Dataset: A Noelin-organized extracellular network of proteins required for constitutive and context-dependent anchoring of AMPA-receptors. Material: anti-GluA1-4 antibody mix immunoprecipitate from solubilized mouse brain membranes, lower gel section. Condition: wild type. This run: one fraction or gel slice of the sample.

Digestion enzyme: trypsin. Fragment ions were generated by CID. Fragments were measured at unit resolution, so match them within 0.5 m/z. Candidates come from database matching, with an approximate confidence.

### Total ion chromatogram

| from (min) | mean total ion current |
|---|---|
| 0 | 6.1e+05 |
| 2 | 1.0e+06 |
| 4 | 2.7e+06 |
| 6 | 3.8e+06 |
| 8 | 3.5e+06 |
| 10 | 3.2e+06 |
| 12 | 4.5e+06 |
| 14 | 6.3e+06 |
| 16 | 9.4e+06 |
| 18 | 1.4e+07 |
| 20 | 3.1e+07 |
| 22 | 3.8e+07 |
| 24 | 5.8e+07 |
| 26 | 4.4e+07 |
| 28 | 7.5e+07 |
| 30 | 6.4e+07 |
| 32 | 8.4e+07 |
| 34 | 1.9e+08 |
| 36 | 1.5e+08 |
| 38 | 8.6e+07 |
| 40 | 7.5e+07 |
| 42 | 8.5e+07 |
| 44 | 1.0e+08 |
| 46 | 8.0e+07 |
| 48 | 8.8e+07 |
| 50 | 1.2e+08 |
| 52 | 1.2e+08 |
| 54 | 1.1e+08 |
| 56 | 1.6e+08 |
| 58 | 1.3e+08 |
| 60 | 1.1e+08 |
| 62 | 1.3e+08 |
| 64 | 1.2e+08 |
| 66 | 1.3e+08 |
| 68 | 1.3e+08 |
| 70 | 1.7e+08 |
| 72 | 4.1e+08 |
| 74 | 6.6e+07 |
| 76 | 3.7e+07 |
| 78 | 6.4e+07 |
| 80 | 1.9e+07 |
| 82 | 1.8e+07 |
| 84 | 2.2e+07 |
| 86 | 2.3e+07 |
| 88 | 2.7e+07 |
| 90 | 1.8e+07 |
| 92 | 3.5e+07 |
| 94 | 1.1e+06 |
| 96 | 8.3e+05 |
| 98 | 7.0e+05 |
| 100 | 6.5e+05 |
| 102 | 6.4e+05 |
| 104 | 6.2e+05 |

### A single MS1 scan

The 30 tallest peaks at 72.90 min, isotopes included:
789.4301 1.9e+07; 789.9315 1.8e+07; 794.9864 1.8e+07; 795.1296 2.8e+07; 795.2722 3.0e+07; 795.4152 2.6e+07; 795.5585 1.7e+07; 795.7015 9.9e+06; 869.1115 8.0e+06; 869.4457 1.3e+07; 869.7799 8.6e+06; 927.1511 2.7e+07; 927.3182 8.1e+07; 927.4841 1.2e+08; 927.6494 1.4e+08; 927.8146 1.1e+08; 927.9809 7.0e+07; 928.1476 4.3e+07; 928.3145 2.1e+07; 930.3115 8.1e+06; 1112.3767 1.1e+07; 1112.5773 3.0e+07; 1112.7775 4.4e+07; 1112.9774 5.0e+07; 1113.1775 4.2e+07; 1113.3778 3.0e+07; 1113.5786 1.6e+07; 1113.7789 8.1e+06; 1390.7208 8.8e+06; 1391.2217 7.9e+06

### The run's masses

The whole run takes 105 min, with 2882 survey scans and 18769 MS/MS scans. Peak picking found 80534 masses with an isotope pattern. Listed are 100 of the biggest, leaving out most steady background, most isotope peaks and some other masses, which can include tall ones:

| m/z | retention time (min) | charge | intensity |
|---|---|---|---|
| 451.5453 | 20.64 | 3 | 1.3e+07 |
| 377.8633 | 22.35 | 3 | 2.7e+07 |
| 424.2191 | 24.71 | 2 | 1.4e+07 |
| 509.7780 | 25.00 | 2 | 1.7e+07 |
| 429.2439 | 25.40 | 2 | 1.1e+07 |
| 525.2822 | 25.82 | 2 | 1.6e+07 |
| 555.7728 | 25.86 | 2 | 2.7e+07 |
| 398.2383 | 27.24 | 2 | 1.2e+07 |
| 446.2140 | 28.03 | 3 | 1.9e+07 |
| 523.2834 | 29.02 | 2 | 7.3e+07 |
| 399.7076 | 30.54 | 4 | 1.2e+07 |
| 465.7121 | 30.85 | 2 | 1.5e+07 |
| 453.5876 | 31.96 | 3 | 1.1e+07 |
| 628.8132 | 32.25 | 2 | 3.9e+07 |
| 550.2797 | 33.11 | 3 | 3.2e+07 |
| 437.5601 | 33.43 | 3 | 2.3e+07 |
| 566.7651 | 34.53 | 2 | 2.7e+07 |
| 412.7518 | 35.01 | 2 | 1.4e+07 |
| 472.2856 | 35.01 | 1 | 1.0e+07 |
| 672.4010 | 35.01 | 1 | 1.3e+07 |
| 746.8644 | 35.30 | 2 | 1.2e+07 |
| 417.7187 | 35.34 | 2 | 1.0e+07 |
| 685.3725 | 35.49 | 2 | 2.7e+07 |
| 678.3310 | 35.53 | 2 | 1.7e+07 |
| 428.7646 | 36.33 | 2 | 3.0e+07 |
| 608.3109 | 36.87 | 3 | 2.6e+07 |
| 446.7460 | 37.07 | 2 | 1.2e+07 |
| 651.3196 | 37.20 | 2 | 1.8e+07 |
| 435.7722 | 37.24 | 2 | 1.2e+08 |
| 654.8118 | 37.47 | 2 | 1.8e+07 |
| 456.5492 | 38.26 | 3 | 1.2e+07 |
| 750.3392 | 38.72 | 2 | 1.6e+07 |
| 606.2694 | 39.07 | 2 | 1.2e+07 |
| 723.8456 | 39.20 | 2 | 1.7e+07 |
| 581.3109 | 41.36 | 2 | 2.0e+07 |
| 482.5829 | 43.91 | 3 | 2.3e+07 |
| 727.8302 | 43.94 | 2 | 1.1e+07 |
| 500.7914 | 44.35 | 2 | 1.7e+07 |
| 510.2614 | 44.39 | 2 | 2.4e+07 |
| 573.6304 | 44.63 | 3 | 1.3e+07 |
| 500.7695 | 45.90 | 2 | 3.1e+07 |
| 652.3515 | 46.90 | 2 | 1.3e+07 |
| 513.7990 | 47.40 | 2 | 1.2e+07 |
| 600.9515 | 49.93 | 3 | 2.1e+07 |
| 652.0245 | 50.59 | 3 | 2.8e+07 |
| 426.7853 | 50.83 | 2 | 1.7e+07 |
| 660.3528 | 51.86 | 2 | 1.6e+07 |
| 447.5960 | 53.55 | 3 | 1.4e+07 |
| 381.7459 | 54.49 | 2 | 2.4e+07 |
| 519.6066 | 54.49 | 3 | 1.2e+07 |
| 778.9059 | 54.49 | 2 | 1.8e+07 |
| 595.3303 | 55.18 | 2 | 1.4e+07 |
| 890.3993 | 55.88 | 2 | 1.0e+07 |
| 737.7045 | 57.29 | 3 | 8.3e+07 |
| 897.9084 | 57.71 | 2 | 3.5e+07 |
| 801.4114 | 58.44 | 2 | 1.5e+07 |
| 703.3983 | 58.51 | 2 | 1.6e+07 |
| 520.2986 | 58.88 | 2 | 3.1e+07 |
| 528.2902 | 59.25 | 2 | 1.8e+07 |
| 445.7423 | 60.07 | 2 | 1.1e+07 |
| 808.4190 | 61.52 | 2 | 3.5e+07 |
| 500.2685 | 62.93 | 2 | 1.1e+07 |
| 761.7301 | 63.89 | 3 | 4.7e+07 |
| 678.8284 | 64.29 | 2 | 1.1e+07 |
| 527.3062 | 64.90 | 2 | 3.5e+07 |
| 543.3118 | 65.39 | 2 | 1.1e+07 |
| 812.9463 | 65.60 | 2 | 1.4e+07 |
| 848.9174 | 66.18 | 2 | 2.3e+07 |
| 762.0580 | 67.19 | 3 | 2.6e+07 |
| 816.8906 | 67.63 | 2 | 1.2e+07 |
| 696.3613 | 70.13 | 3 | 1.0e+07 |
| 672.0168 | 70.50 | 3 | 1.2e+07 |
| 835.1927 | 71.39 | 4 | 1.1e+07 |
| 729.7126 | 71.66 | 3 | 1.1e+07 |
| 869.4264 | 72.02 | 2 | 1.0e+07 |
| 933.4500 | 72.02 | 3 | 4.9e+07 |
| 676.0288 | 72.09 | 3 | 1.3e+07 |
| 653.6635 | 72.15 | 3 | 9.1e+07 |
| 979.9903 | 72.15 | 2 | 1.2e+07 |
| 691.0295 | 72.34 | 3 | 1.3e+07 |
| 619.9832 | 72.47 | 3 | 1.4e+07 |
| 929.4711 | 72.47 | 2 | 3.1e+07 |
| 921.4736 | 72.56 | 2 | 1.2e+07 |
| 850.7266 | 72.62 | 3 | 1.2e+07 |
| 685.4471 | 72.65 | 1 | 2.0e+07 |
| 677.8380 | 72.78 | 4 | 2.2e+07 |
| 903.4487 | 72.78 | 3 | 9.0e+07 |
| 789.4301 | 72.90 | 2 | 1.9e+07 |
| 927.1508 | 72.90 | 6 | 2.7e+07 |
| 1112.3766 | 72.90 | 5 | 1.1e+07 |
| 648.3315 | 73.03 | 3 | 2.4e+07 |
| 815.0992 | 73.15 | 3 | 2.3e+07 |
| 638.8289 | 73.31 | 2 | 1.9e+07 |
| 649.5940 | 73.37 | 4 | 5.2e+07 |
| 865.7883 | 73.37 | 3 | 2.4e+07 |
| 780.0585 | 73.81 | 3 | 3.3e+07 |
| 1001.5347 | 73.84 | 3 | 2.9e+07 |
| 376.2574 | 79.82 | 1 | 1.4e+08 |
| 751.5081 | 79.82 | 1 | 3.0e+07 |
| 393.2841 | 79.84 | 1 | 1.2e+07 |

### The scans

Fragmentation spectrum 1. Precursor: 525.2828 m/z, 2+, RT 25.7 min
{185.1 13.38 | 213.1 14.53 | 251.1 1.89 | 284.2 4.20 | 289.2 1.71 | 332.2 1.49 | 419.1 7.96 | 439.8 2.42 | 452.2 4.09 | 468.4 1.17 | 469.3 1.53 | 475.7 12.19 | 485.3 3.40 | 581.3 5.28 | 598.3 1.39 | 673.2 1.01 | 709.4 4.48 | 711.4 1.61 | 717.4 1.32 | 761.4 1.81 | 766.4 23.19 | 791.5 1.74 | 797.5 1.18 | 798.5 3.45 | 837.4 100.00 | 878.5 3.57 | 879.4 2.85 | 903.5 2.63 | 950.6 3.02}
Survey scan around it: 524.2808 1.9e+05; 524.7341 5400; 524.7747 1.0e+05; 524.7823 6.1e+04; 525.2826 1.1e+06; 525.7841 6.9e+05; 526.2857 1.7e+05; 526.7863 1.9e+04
Best match: VLAGQEYAAK
Estimated confidence: very strong
Not ruled out: none in contention
From: Calcium/calmodulin-dependent protein kinase type II subunit alpha (Camk2a, P11798)
Fragment matches: 837.4: y8, 766.4: y7, 213.1: b2, 185.1: a2, 475.7: y9 2+, 419.1: y8 2+, 709.4: y6, 284.2: b3, 950.6: y9, 903.5: b9, 761.4: b7, 289.2: y3, 469.3: b5, 598.3: b6

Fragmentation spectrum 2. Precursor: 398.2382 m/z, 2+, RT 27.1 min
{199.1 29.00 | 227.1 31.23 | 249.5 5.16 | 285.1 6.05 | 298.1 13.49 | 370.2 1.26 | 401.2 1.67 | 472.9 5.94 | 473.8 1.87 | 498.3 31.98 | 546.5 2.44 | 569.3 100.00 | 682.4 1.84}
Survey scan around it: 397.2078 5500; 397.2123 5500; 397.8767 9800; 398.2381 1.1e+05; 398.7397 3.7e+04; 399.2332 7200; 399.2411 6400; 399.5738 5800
Best match: IIAPPER
Estimated confidence: very strong
Not ruled out: none in contention
From: Actin, cytoplasmic 2 (Actg1, P63260) (or a close relative)
Fragment matches: 569.3: y5, 498.3: y4, 227.1: b2, 199.1: a2, 298.1: b3, 285.1: y5 2+, 249.5: y4 2+, 682.4: y6, 401.2: y3

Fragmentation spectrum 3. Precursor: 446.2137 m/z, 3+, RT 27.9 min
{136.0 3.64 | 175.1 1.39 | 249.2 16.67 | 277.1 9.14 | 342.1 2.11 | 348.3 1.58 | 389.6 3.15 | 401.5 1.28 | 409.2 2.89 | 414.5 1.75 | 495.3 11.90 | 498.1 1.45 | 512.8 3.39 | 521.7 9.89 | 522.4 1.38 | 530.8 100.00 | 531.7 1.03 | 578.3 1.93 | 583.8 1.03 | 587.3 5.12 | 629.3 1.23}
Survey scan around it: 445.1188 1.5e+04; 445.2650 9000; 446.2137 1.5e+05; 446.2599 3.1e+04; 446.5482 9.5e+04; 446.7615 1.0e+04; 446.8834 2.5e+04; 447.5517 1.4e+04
Best match: YLATASTMDHAR
Estimated confidence: very strong
Not ruled out: none in contention
From: Isoform 4 of Myelin basic protein (Mbp, P04370-4) (or a close relative)
Fragment matches: 530.8: y10 2+, 249.2: a2, 495.3: y9 2+, 521.7: y10-H2O 2+, 277.1: b2, 587.3: y11 2+, 409.2: y7 2+, 629.3: y5

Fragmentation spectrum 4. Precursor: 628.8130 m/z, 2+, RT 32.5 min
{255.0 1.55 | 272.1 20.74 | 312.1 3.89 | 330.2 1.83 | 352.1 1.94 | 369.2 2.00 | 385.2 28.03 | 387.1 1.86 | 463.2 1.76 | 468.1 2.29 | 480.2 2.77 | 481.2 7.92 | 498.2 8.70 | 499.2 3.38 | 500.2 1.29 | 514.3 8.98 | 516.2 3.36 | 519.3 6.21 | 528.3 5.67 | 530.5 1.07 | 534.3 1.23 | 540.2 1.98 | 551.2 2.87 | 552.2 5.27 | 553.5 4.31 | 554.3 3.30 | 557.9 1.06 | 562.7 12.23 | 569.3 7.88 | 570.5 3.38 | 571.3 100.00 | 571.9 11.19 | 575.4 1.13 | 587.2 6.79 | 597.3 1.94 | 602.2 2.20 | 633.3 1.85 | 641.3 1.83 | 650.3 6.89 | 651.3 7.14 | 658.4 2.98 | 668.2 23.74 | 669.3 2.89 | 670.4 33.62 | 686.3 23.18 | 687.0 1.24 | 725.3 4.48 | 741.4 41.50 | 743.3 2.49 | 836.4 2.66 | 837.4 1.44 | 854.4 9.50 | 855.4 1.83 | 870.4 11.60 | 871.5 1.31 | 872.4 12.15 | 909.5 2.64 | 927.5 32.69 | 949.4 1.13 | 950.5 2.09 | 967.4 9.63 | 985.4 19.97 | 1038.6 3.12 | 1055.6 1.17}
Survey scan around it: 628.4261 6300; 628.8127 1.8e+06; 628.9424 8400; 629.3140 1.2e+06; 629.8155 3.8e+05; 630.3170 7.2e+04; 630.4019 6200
Best match: GGSQGEAVGELPR
Estimated confidence: very strong
Not ruled out: none in contention
From: 2',3'-cyclic-nucleotide 3'-phosphodiesterase (Cnp, P16330)
Fragment matches: 571.3: y5, 741.4: y7, 670.4: y6, 927.5: y9, 385.2: y3, 668.2: b8-H2O, 686.3: b8, 272.1: y2, 985.4: b11, 562.7: y11-H2O 2+, 872.4: b10, 870.4: y8, 571.9: y11 2+, 967.4: b11-H2O, 854.4: b10-H2O, 514.3: y4, 498.2: b6-H2O, 569.3: b7-H2O, 587.2: b7, 528.3: y10 2+, 725.3: b9-H2O, 312.1: b4-H2O, 570.5: b7-H2O M+1, 516.2: b6, 1038.6: y10-NH3, 658.4: a8, 909.5: y9-H2O, 743.3: b9, 369.2: b5-H2O, 871.5: y8 M+1

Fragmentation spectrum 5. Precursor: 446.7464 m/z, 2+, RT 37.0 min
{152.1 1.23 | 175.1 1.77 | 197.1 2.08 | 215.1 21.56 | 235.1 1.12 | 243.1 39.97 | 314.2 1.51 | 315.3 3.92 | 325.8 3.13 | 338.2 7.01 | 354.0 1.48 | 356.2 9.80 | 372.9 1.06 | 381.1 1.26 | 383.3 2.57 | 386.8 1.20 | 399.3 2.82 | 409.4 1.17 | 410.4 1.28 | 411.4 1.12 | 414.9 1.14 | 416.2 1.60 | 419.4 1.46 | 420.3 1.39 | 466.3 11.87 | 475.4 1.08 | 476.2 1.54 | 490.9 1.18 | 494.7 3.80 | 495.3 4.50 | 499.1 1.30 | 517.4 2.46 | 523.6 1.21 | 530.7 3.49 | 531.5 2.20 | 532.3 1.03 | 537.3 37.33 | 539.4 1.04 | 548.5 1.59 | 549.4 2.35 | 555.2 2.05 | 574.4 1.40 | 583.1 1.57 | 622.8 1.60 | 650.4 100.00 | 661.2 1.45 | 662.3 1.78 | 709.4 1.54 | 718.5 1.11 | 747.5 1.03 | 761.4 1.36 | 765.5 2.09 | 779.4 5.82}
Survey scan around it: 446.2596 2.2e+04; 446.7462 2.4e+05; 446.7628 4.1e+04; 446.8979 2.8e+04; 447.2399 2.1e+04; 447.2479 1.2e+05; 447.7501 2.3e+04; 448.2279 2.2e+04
Best match: LELAQYR
Estimated confidence: very strong
Not ruled out: none in contention
From: ATP synthase F(1) complex subunit alpha, mitochondrial (Atp5f1a, Q03265)
Fragment matches: 650.4: y5, 243.1: b2, 537.3: y4, 215.1: a2, 466.3: y3, 356.2: b3, 779.4: y6, 325.8: y5 2+, 399.3: a4, 555.2: b5

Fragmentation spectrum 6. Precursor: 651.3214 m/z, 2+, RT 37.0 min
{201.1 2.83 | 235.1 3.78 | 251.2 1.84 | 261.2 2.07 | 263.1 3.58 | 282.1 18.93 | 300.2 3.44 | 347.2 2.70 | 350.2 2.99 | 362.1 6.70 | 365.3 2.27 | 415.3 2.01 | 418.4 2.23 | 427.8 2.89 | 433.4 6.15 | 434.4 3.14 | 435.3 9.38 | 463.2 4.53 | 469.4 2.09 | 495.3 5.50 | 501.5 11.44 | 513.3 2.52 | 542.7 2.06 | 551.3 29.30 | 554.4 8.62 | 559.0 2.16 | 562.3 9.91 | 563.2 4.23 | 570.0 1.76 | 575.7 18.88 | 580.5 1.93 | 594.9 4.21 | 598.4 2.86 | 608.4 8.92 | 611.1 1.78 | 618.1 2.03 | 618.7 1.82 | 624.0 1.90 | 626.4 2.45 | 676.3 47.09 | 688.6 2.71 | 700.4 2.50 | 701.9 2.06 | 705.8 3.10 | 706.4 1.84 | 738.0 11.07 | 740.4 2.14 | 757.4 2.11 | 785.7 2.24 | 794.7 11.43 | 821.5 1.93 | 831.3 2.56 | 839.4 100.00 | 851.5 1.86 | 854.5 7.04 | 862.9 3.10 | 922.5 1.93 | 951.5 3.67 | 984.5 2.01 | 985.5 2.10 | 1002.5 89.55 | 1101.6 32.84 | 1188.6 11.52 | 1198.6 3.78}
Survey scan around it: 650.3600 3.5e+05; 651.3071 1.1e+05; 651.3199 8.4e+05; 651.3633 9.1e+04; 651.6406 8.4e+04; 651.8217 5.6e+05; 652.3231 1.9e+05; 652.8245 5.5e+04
Best match: ISVYYNEATGGK
Estimated confidence: very strong
Not ruled out: none in contention
From: Tubulin beta-5 chain (Tubb5, P99024)
Fragment matches: 839.4: y8, 1002.5: y9, 676.3: y7, 1101.6: y10, 551.3: y10 2+, 282.1: b3-H2O or y6 2+, 1188.6: y11, 501.5: y9 2+, 562.3: y6, 435.3: a4, 608.4: b5-H2O, 362.1: y4, 433.4: y5, 463.2: b4, 563.2: y6 M+1, 594.9: y11 2+, 300.2: b3, 598.4: a5, 201.1: b2, 626.4: b5, 740.4: b6, 985.5: y9-NH3, 261.2: y3, 984.5: y9-H2O, 415.3: y5-H2O, 922.5: b8-H2O, 851.5: b7-H2O

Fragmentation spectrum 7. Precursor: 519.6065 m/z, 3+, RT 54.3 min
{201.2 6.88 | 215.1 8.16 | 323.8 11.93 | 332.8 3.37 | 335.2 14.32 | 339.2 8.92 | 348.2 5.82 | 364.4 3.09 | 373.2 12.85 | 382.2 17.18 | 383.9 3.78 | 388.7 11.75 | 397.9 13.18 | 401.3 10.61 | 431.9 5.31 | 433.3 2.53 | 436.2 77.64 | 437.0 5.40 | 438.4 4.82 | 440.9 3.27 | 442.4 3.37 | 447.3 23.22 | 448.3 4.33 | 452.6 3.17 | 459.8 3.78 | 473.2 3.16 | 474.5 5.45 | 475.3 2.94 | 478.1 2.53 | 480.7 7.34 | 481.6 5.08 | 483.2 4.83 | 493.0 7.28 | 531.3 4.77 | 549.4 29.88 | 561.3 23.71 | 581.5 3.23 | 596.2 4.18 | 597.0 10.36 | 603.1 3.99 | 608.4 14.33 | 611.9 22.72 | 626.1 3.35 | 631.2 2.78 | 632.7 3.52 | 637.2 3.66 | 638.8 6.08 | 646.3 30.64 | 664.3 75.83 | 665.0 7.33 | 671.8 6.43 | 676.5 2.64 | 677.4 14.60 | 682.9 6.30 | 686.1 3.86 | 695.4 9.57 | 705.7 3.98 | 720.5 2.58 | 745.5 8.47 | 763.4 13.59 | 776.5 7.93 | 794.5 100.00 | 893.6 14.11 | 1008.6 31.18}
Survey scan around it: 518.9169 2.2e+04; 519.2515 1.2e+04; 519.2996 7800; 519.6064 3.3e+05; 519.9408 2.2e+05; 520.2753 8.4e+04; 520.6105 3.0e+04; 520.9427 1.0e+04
Best match: VPTPNVSVVDLTC[+57.0215]R
Estimated confidence: very strong
Not ruled out: none in contention
From: Glyceraldehyde-3-phosphate dehydrogenase (Gapdh, P16858) (or a close relative)
Fragment matches: 794.5: b8, 436.2: y3, 664.3: y5, 1008.6: b10, 646.3: y5-H2O, 549.4: y4, 561.3: b11 2+, 447.3: b9 2+, 611.9: b12 2+, 382.2: y6 2+, 677.4: b7-H2O, 608.4: b6, 335.2: y2, 893.6: b9, 763.4: y6, 397.9: b8 2+, 388.7: b8-H2O 2+, 695.4: b7, 339.2: b7-H2O 2+, 745.5: y6-H2O, 682.9: b13-H2O 2+, 348.2: b7 2+, 431.9: y7 2+, 531.3: y4-H2O

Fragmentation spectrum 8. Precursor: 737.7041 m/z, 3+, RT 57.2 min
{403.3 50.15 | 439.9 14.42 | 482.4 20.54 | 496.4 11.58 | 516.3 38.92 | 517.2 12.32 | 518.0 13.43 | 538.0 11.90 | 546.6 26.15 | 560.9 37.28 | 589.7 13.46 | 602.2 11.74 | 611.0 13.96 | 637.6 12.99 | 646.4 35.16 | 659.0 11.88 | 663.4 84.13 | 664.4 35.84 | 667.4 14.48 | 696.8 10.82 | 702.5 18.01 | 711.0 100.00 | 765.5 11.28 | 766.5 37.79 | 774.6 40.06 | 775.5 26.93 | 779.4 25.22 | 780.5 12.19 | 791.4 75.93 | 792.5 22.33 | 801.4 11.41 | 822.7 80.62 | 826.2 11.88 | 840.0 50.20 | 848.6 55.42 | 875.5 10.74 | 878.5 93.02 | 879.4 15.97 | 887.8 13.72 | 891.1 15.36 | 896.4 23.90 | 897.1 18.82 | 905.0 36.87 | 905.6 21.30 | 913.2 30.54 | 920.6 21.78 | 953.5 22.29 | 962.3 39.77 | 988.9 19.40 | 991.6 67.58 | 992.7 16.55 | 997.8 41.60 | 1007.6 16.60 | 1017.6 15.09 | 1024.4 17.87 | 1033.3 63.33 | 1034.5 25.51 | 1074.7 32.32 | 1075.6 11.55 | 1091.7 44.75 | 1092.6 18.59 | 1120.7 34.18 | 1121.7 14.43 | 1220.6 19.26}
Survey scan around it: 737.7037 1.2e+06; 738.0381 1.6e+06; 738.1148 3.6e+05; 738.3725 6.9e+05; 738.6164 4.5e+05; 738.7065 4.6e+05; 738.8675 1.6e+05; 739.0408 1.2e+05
Best match: LGEHNIDVLEGNEQFINAAK
Estimated confidence: very strong
Not ruled out: none in contention
From: Trypsin (P00761, Sus scrofa), a common contaminant
Fragment matches: 711.0: b13 2+, 878.5: b8, 663.4: y6, 791.4: y7, 991.6: b9, 1033.3: b19 2+, 848.6: b15 2+, 403.3: y4, 1091.7: y10, 997.8: b18 2+, 774.6: y14 2+, 962.3: b17 2+, 516.3: y5, 560.9: b10 2+, 905.0: b16 2+, 646.4: b12 2+, 1120.7: b10, 546.6: y10 2+, 1034.5: y9, 779.4: b7, 792.5: y7 M+1, 920.6: y8, 1220.6: y11, 1092.6: y10 M+1, 992.7: b9 M+1, 879.4: b8 M+1, 667.4: y12 2+, 1121.7: b10 M+1, 439.9: b8 2+, 611.0: y11 2+, 589.7: b11 2+, 518.0: y9 2+, 637.6: b12-H2O 2+, 517.2: y5 M+1, 780.5: b7 M+1, 496.4: b9 2+

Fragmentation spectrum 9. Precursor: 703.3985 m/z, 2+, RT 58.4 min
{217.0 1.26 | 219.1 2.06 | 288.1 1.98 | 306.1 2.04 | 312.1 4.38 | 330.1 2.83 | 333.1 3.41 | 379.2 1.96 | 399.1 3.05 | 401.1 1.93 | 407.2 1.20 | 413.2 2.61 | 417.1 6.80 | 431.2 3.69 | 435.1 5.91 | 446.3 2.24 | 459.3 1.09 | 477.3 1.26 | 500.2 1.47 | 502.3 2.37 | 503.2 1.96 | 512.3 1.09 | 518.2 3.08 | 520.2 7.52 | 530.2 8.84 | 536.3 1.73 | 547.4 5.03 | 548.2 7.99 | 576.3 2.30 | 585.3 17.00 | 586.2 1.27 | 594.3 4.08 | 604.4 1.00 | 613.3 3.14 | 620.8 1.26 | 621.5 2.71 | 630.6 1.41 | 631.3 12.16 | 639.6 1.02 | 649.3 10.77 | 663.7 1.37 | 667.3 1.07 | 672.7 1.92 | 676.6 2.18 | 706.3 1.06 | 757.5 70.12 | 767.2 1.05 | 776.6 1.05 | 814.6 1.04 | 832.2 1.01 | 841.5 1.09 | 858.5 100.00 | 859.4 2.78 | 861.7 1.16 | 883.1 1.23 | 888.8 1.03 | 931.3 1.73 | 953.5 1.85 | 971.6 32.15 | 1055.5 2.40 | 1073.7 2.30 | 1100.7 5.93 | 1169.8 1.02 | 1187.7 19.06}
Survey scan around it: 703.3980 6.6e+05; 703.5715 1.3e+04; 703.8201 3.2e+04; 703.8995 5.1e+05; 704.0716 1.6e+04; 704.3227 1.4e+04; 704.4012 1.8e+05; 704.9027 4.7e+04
Best match: FASEITPITISVK
Estimated confidence: very strong
Not ruled out: none in contention
From: Acetyl-CoA acetyltransferase, mitochondrial (Acat1, Q8QZT1)
Fragment matches: 858.5: y8, 757.5: y7, 971.6: y9, 1187.7: y11, 585.3: y11-H2O 2+, 631.3: b6-H2O, 649.3: b6, 530.2: b5-H2O, 548.2: b5, 520.2: a5, 417.1: b4-H2O, 1100.7: y10, 435.1: b4, 547.4: y5, 594.3: y11 2+, 333.1: y3, 859.4: b8, 1055.5: b10-H2O, 1073.7: b10, 446.3: y4, 219.1: b2, 306.1: b3

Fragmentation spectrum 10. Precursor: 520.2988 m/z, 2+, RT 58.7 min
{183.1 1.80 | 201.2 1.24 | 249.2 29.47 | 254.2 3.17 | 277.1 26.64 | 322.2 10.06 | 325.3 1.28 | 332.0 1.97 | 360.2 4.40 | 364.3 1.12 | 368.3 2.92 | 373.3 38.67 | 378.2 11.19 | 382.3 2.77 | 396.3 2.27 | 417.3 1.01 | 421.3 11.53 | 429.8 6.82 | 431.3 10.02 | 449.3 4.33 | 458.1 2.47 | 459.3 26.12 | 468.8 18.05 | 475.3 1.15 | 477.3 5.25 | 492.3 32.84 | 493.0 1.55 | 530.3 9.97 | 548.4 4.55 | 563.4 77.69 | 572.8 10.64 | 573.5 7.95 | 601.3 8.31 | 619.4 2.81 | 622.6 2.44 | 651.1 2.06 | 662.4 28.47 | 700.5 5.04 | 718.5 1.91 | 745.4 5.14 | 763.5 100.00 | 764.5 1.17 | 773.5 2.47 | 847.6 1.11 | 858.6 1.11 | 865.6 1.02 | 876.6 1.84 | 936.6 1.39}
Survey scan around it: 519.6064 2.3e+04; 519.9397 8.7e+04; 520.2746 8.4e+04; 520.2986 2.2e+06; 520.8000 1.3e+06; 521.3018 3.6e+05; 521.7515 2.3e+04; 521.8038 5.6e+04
Best match: YLTVAAVFR
Estimated confidence: very strong
Not ruled out: none in contention
From: Tubulin beta-4B chain (Tubb4b, P68372) (or a close relative)
Fragment matches: 763.5: y7, 563.4: y5, 373.3: y7-H2O 2+, 492.3: y4, 249.2: a2, 662.4: y6, 277.1: b2, 459.3: b4-H2O, 421.3: y3, 378.2: b3, 322.2: y2, 530.3: b5-H2O, 601.3: b6-H2O, 429.8: y8-H2O 2+, 477.3: b4, 745.4: y7-H2O, 700.5: b7-H2O, 548.4: b5, 360.2: b3-H2O, 449.3: a4, 619.4: b6, 382.3: y7 2+, 764.5: y7 M+1, 847.6: b8-H2O, 865.6: b8

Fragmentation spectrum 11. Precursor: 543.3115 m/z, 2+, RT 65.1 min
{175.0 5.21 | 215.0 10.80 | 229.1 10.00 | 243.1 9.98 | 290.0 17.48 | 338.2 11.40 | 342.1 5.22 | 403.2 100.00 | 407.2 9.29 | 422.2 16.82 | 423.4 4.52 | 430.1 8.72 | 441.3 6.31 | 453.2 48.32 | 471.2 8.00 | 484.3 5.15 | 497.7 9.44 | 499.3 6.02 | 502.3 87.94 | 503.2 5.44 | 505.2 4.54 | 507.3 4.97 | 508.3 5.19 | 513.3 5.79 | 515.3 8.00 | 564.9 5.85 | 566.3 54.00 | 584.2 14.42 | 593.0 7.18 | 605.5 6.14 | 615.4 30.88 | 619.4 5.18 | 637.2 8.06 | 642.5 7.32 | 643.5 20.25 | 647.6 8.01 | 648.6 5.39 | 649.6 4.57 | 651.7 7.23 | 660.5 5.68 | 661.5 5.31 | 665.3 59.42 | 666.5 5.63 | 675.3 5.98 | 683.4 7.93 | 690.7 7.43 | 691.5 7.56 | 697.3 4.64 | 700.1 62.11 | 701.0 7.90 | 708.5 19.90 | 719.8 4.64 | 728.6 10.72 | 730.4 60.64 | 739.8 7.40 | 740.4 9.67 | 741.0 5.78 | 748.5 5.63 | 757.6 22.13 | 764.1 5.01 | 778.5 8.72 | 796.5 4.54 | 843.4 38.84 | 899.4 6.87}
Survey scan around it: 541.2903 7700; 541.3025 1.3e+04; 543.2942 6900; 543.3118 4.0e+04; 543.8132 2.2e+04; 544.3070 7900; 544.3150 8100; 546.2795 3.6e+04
Best match: EIIDLVLDR
Estimated confidence: very strong
Not ruled out: none in contention
From: Tubulin alpha-1A chain (Tuba1a, P68369) (or a close relative)
Fragment matches: 403.2: y3, 502.3: y4, 730.4: y6, 665.3: b6-H2O, 566.3: b5-H2O, 453.2: b4-H2O, 843.4: y7, 615.4: y5, 290.0: y2, 422.2: y7 2+, 584.2: b5, 338.2: b3-H2O, 215.0: a2, 243.1: b2, 778.5: b7-H2O, 471.2: b4, 683.4: b6, 503.2: y4 M+1, 175.0: y1, 484.3: y4-H2O, 796.5: b7

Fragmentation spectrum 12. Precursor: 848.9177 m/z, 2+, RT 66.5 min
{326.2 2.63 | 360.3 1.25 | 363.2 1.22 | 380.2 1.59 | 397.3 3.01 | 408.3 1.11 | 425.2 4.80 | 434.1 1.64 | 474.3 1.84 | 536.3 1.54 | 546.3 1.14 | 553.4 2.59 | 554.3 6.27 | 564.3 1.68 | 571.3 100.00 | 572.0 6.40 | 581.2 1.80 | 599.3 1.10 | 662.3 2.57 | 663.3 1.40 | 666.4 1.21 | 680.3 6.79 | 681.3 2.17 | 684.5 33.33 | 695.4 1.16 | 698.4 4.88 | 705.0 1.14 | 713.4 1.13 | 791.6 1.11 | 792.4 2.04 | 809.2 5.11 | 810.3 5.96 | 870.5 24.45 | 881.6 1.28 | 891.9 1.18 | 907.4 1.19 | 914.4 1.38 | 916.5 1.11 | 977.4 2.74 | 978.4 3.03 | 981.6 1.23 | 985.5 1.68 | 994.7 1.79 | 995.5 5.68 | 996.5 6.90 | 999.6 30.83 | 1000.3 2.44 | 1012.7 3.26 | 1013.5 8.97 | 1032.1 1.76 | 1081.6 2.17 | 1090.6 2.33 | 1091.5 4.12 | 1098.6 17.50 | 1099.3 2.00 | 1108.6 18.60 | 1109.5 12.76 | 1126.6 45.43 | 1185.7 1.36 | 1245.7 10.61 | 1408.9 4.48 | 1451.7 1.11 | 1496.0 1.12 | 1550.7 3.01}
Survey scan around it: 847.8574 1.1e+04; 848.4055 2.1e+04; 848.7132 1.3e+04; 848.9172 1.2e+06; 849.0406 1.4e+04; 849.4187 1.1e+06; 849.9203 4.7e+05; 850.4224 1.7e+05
Best match: NSSYFVEWIPNNVK
Estimated confidence: very strong
Not ruled out: none in contention
From: Tubulin beta-2A chain (Tubb2a, Q7TMM9) (or a close relative)
Fragment matches: 571.3: y5, 1126.6: b9, 684.5: y6, 999.6: y8, 870.5: y7, 1108.6: b9-H2O, 1098.6: y9, 1245.7: y10, 1013.5: b8, 996.5: b8-NH3, 680.3: b6-H2O, 554.3: y5-NH3, 810.3: b7-NH3, 995.5: b8-H2O, 809.2: b7-H2O, 698.4: b6, 1550.7: b13, 553.4: y5-H2O, 1081.6: y9-NH3, 474.3: y4, 1451.7: b12

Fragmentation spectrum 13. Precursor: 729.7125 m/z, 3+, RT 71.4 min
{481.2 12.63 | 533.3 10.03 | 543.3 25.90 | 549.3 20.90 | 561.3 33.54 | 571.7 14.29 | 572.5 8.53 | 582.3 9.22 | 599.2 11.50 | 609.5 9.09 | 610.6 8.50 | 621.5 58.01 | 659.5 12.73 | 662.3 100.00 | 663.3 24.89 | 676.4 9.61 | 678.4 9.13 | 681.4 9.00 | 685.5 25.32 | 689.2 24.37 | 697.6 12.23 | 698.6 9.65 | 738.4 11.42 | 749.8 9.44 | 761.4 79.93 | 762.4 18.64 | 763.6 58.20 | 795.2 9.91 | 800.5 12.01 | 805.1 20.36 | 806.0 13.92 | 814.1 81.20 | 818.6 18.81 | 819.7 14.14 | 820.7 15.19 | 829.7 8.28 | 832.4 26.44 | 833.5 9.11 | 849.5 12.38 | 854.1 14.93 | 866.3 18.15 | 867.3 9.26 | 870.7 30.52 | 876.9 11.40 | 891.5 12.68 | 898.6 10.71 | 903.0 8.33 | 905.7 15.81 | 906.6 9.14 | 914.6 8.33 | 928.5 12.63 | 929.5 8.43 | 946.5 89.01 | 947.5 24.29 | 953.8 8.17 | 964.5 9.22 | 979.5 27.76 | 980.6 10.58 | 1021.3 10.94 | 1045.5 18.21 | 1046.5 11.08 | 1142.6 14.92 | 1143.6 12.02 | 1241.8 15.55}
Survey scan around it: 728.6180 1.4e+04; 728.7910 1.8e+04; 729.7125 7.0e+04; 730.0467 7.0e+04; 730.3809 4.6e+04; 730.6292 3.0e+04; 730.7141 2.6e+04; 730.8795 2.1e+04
Best match: ASAFALQEQPVVNAVIDDATK
Estimated confidence: very strong
Not ruled out: none in contention
From: Dihydrolipoyllysine-residue succinyltransferase component of 2-oxoglutarate dehydrogenase complex, mitochondrial (Dlst, Q9D2G2)
Fragment matches: 662.3: y6, 946.5: y9 or b9, 814.1: y15 2+, 761.4: y7, 763.6: b15 2+, 621.5: y12 2+ or b12 2+, 561.3: b6, 870.7: y16 2+, 979.5: y18 2+, 832.4: y8, 543.3: b6-H2O, 685.5: y13 2+, 663.3: y6 M+1, 549.3: y5, 762.4: y7 M+1, 1045.5: y10, 1241.8: y12 or b12, 1142.6: b11, 928.5: b9-H2O or y9-H2O, 1143.6: b11 M+1, 800.5: b8-H2O, 1046.5: y10 M+1, 1021.3: b20 2+, 533.3: a6, 749.8: y14 2+, 678.4: b13 2+, 833.5: y8 M+1

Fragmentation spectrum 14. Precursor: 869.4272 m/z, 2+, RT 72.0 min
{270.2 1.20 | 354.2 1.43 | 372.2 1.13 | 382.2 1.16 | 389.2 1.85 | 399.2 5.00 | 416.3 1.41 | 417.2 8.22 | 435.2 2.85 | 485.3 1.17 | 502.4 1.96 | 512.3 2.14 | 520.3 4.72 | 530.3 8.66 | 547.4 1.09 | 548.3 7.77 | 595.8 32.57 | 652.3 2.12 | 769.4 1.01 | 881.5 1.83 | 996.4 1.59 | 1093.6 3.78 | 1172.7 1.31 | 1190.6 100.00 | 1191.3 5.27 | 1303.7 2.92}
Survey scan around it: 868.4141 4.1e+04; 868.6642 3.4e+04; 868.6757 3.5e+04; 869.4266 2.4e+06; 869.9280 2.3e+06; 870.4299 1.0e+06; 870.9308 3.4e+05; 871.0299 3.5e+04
Best match: SISFIPPDGEFELMR
Estimated confidence: very strong
Not ruled out: none in contention
From: AP-2 complex subunit mu (Ap2m1, P84091)
Fragment matches: 1190.6: y10, 595.8: y10 2+, 530.3: b5-H2O or y4-H2O, 417.2: b4-H2O, 520.3: a5, 1093.6: y9, 1303.7: y11, 435.2: b4, 652.3: y11 2+, 270.2: b3-H2O

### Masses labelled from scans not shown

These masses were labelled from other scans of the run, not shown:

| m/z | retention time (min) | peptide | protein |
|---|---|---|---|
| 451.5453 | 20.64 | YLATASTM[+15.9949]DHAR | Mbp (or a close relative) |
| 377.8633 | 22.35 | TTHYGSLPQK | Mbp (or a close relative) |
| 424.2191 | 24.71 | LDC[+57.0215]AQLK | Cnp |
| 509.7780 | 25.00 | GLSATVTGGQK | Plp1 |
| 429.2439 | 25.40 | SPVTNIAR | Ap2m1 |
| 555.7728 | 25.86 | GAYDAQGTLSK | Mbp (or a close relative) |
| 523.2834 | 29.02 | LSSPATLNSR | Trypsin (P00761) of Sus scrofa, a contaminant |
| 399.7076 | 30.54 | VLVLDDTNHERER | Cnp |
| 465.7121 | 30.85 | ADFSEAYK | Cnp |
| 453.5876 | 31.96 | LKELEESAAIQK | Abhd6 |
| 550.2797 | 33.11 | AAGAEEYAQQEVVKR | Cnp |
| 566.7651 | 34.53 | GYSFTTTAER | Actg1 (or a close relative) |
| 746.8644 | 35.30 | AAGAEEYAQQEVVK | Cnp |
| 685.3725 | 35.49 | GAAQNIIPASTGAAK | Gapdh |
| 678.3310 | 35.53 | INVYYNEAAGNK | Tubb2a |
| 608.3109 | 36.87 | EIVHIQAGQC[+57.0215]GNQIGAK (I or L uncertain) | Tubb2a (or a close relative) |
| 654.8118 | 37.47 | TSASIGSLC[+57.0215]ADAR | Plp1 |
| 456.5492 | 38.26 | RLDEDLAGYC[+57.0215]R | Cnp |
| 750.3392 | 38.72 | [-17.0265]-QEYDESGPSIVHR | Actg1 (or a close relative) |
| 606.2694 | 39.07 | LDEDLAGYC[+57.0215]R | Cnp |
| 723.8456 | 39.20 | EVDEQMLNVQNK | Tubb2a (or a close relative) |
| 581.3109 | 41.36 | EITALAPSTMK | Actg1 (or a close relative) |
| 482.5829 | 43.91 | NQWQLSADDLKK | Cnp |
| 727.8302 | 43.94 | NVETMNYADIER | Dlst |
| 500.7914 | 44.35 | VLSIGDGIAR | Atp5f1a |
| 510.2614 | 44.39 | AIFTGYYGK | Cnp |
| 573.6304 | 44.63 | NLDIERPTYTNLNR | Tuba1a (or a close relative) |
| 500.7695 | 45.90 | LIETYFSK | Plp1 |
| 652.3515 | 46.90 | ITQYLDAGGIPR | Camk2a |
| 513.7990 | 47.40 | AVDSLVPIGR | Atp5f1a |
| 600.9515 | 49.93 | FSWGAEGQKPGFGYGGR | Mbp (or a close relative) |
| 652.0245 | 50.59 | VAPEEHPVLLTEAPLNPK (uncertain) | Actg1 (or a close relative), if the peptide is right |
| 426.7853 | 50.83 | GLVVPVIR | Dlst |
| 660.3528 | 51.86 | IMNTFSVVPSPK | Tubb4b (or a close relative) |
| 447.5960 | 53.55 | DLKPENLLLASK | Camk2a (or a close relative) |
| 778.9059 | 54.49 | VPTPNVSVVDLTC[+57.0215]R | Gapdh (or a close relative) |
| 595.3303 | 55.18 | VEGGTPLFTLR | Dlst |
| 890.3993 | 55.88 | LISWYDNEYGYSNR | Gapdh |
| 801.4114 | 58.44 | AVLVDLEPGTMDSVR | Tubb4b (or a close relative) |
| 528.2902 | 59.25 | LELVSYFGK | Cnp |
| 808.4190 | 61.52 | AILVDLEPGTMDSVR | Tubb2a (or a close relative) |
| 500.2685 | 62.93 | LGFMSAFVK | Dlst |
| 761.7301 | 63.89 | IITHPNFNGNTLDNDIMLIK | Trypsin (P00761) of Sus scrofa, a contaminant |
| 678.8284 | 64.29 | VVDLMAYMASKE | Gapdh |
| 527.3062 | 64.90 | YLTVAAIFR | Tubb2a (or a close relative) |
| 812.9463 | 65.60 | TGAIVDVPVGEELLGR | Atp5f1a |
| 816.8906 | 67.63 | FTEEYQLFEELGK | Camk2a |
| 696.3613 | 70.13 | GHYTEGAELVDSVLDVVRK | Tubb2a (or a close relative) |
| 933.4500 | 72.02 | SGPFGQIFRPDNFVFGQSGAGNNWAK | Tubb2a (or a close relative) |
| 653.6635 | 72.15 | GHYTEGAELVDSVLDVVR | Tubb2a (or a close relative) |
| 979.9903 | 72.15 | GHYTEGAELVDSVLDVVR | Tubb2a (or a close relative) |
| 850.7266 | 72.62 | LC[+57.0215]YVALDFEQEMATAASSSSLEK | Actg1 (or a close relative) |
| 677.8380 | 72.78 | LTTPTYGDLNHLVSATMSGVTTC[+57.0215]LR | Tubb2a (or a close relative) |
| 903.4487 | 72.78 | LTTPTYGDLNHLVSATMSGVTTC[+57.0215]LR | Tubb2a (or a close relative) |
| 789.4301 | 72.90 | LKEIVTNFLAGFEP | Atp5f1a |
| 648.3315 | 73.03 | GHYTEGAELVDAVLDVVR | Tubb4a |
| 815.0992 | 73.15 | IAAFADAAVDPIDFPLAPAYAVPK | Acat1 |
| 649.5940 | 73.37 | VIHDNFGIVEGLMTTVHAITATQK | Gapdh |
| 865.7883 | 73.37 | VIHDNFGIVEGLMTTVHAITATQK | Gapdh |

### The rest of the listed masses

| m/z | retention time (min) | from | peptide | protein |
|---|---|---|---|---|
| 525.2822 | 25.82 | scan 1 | VLAGQEYAAK | Camk2a |
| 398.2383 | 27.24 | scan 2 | IIAPPER | Actg1 (or a close relative) |
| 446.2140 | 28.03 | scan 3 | YLATASTMDHAR | Mbp (or a close relative) |
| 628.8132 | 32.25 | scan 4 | GGSQGEAVGELPR | Cnp |
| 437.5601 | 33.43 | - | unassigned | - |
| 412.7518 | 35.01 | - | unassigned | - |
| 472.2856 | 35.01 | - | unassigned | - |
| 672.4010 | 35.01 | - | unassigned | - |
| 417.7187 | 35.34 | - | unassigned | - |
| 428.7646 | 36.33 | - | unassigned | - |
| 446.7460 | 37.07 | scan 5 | LELAQYR | Atp5f1a |
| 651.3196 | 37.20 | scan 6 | ISVYYNEATGGK | Tubb5 |
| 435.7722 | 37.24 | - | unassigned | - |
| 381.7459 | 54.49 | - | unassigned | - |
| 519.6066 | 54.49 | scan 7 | VPTPNVSVVDLTC[+57.0215]R | Gapdh (or a close relative) |
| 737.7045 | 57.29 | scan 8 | LGEHNIDVLEGNEQFINAAK | Trypsin (P00761) of Sus scrofa, a contaminant |
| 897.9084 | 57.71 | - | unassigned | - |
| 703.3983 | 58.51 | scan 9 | FASEITPITISVK | Acat1 |
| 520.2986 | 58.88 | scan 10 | YLTVAAVFR | Tubb4b (or a close relative) |
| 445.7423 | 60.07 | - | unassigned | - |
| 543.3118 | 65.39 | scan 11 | EIIDLVLDR | Tuba1a (or a close relative) |
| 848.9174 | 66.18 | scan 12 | NSSYFVEWIPNNVK | Tubb2a (or a close relative) |
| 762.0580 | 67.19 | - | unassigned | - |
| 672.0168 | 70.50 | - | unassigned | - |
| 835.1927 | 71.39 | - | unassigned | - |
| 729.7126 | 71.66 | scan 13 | ASAFALQEQPVVNAVIDDATK | Dlst |
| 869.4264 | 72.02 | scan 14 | SISFIPPDGEFELMR | Ap2m1 |
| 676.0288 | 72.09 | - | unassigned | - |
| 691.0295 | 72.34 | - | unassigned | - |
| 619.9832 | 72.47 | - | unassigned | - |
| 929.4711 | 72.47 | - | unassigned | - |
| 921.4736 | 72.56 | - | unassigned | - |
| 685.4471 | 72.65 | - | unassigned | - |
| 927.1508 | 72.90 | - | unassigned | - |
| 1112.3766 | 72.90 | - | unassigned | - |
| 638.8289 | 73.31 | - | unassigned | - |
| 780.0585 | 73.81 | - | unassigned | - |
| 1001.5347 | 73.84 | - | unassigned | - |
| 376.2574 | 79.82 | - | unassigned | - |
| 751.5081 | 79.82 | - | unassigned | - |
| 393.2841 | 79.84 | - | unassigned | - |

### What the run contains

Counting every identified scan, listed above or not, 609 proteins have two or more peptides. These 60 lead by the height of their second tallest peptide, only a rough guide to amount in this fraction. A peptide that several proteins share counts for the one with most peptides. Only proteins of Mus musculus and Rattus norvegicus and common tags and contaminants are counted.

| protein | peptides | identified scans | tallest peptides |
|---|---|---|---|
| Tubulin beta-2A chain (Tubb2a, Q7TMM9) | 62 | 470 | 9.1e+07 9.0e+07 4.9e+07 |
| Trypsin (P00761, Sus scrofa), a common contaminant | 28 | 171 | 1.8e+08 8.3e+07 7.3e+07 |
| Isoform 4 of Myelin basic protein (Mbp, P04370-4) (or a close relative) | 22 | 164 | 7.8e+07 4.2e+07 2.7e+07 |
| 2',3'-cyclic-nucleotide 3'-phosphodiesterase (Cnp, P16330) | 58 | 220 | 3.9e+07 3.2e+07 2.8e+07 |
| Actin, cytoplasmic 2 (Actg1, P63260) | 37 | 149 | 2.8e+07 2.7e+07 2.0e+07 |
| Glyceraldehyde-3-phosphate dehydrogenase (Gapdh, P16858) | 37 | 134 | 5.2e+07 2.7e+07 1.8e+07 |
| Acetyl-CoA acetyltransferase, mitochondrial (Acat1, Q8QZT1) | 38 | 119 | 2.3e+07 2.3e+07 1.6e+07 |
| Myelin proteolipid protein (Plp1, P60202) | 14 | 46 | 3.1e+07 1.8e+07 1.7e+07 |
| ATP synthase F(1) complex subunit alpha, mitochondrial (Atp5f1a, Q03265) | 42 | 124 | 1.9e+07 1.7e+07 1.4e+07 |
| Tubulin beta-4B chain (Tubb4b, P68372) | 12 | 90 | 3.1e+07 1.6e+07 1.5e+07 |
| Calcium/calmodulin-dependent protein kinase type II subunit alpha (Camk2a, P11798) | 33 | 104 | 1.6e+07 1.4e+07 1.3e+07 |
| Dihydrolipoyllysine-residue succinyltransferase component of 2-oxoglutarate dehydrogenase complex, mitochondrial (Dlst, Q9D2G2) | 24 | 70 | 1.7e+07 1.4e+07 1.1e+07 |
| Tubulin alpha-1A chain (Tuba1a, P68369) (or a close relative) | 33 | 164 | 1.3e+07 1.1e+07 9.7e+06 |
| AP-2 complex subunit mu (Ap2m1, P84091) | 36 | 100 | 1.1e+07 1.0e+07 9.6e+06 |
| Monoacylglycerol lipase ABHD6 (Abhd6, Q8R2Y0) | 31 | 93 | 1.1e+07 9.5e+06 9.4e+06 |
| Glutamate receptor 2 (Gria2, P23819) | 53 | 147 | 9.5e+06 8.9e+06 4.5e+06 |
| Tubulin beta-5 chain (Tubb5, P99024) | 5 | 17 | 1.8e+07 8.7e+06 4.1e+06 |
| ATP synthase F(1) complex catalytic subunit beta, mitochondrial (Atp5f1b, P56480) | 26 | 60 | 9.6e+06 7.5e+06 4.1e+06 |
| Voltage-dependent calcium channel gamma-2 subunit (Cacng2, O88602) | 13 | 54 | 2.1e+07 7.2e+06 5.4e+06 |
| Tubulin beta-4A chain (Tubb4a, Q9D6F9) | 8 | 30 | 2.4e+07 7.1e+06 7.0e+06 |
| Elongation factor Tu, mitochondrial (Tufm, Q8BFR5) | 33 | 59 | 8.2e+06 6.6e+06 5.0e+06 |
| Tubulin beta-3 chain (Tubb3, Q9ERD7) | 14 | 31 | 8.0e+06 6.0e+06 2.1e+06 |
| Proline-rich transmembrane protein 1 (Prrt1, O35449) | 4 | 15 | 6.3e+06 6.0e+06 7.6e+05 |
| DOMON domain-containing protein FRRS1L (Frrs1l, B1AXV0) | 18 | 49 | 6.4e+06 5.1e+06 4.2e+06 |
| Succinate--CoA ligase [ADP-forming] subunit beta, mitochondrial (Sucla2, Q9Z2I9) | 30 | 52 | 5.7e+06 5.0e+06 4.4e+06 |
| Large ribosomal subunit protein uL10 (Rplp0, P14869) | 18 | 31 | 5.1e+06 5.0e+06 3.4e+06 |
| Glutamate receptor 3 (Gria3, Q9Z2W9) | 23 | 61 | 5.1e+06 4.9e+06 4.2e+06 |
| Transcriptional activator protein Pur-alpha (Pura, P42669) | 15 | 25 | 4.9e+06 4.9e+06 4.0e+06 |
| Nucleotidyltransferase MB21D2 (Mb21d2, Q8C525) | 22 | 42 | 5.3e+06 4.7e+06 3.0e+06 |
| Voltage-dependent calcium channel gamma-3 subunit (Cacng3, Q9JJV5) | 20 | 61 | 6.1e+06 4.6e+06 4.3e+06 |
| Protein cornichon homolog 2 (Cnih2, O35089) | 6 | 14 | 6.3e+06 4.6e+06 1.6e+06 |
| Alpha-centractin (Actr1a, P61164) | 24 | 40 | 8.7e+06 4.2e+06 4.1e+06 |
| Voltage-dependent calcium channel gamma-8 subunit (Cacng8, Q8VHW2) | 14 | 43 | 4.3e+06 3.9e+06 3.8e+06 |
| Large ribosomal subunit protein eL14 (Rpl14, Q9CR57) | 7 | 12 | 3.2e+06 3.2e+06 2.6e+06 |
| Keratin, type II cytoskeletal 1 (KRT1, P04264, Homo sapiens), a common contaminant | 39 | 58 | 8.0e+06 3.0e+06 2.9e+06 |
| Glutamate receptor 1 (Gria1, P23818) | 28 | 36 | 3.6e+06 2.9e+06 2.1e+06 |
| Large ribosomal subunit protein uL30 (Rpl7, P14148) | 23 | 33 | 5.9e+06 2.9e+06 2.0e+06 |
| Large ribosomal subunit protein eL27 (Rpl27, P61358) | 6 | 8 | 3.0e+06 2.8e+06 7.0e+05 |
| Large ribosomal subunit protein uL3 (Rpl3, P27659) | 25 | 37 | 3.1e+06 2.6e+06 2.6e+06 |
| Large ribosomal subunit protein uL1 (Rpl10a, P53026) | 10 | 18 | 3.6e+06 2.6e+06 1.9e+06 |
| Keratin, type I cytoskeletal 10 (KRT10, P13645, Homo sapiens), a common contaminant | 27 | 43 | 2.5e+06 2.5e+06 1.9e+06 |
| Dynactin subunit 2 (Dctn2, Q99KJ8) | 19 | 34 | 2.7e+06 2.3e+06 2.3e+06 |
| Isocitrate dehydrogenase [NAD] subunit gamma 1, mitochondrial (Idh3g, P70404) | 16 | 31 | 2.3e+06 2.3e+06 2.2e+06 |
| AP-2 complex subunit sigma (Ap2s1, P62743) | 7 | 19 | 9.1e+06 2.3e+06 1.7e+06 |
| Nucleotidyltransferase MB21D2 (Mb21d2, D3Z742) | 5 | 7 | 3.3e+06 2.3e+06 1.9e+06 |
| Voltage-dependent calcium channel gamma-7 subunit (Cacng7, P62956) | 8 | 16 | 2.3e+06 2.2e+06 1.3e+06 |
| Sodium/potassium-transporting ATPase subunit beta-1 (Atp1b1, P14094) | 9 | 16 | 3.1e+06 2.1e+06 1.5e+06 |
| Lysophosphatidylserine lipase ABHD12 (Abhd12, Q99LR1) | 24 | 38 | 4.3e+06 2.0e+06 1.6e+06 |
| Isocitrate dehydrogenase [NAD] subunit, mitochondrial (Idh3b, Q91VA7) | 20 | 32 | 2.8e+06 2.0e+06 1.4e+06 |
| Gap junction alpha-1 protein (Gja1, P23242) | 17 | 29 | 2.6e+06 2.0e+06 1.6e+06 |
| Elongation factor 1-alpha 1 (Eef1a1, P10126) | 18 | 27 | 4.5e+06 2.0e+06 1.8e+06 |
| Large ribosomal subunit protein eL6 (Rpl6, P47911) | 15 | 20 | 2.5e+06 2.0e+06 1.6e+06 |
| Large ribosomal subunit protein uL11 (Rpl12, P35979) | 6 | 13 | 2.3e+06 2.0e+06 5.0e+05 |
| Gamma-aminobutyric acid receptor subunit gamma-2 (Gabrg2, P22723) | 9 | 11 | 2.3e+06 2.0e+06 9.1e+05 |
| 3-ketoacyl-CoA thiolase A, peroxisomal (Acaa1a, Q921H8) | 18 | 31 | 2.0e+06 1.9e+06 1.8e+06 |
| Glutamate receptor 4 (Gria4, Q9Z2W8) | 21 | 27 | 4.0e+06 1.9e+06 1.1e+06 |
| Large ribosomal subunit protein uL13 (Rpl13a, P19253) | 9 | 13 | 2.2e+06 1.9e+06 1.2e+06 |
| Complement C1q subcomponent subunit B (C1qb, P14106) | 6 | 10 | 3.1e+06 1.9e+06 1.5e+06 |
| Small ribosomal subunit protein uS3 (Rps3, P62908) | 19 | 24 | 2.5e+06 1.8e+06 1.3e+06 |
| Large ribosomal subunit protein uL2 (Rpl8, P62918) | 9 | 11 | 3.4e+06 1.8e+06 1.3e+06 |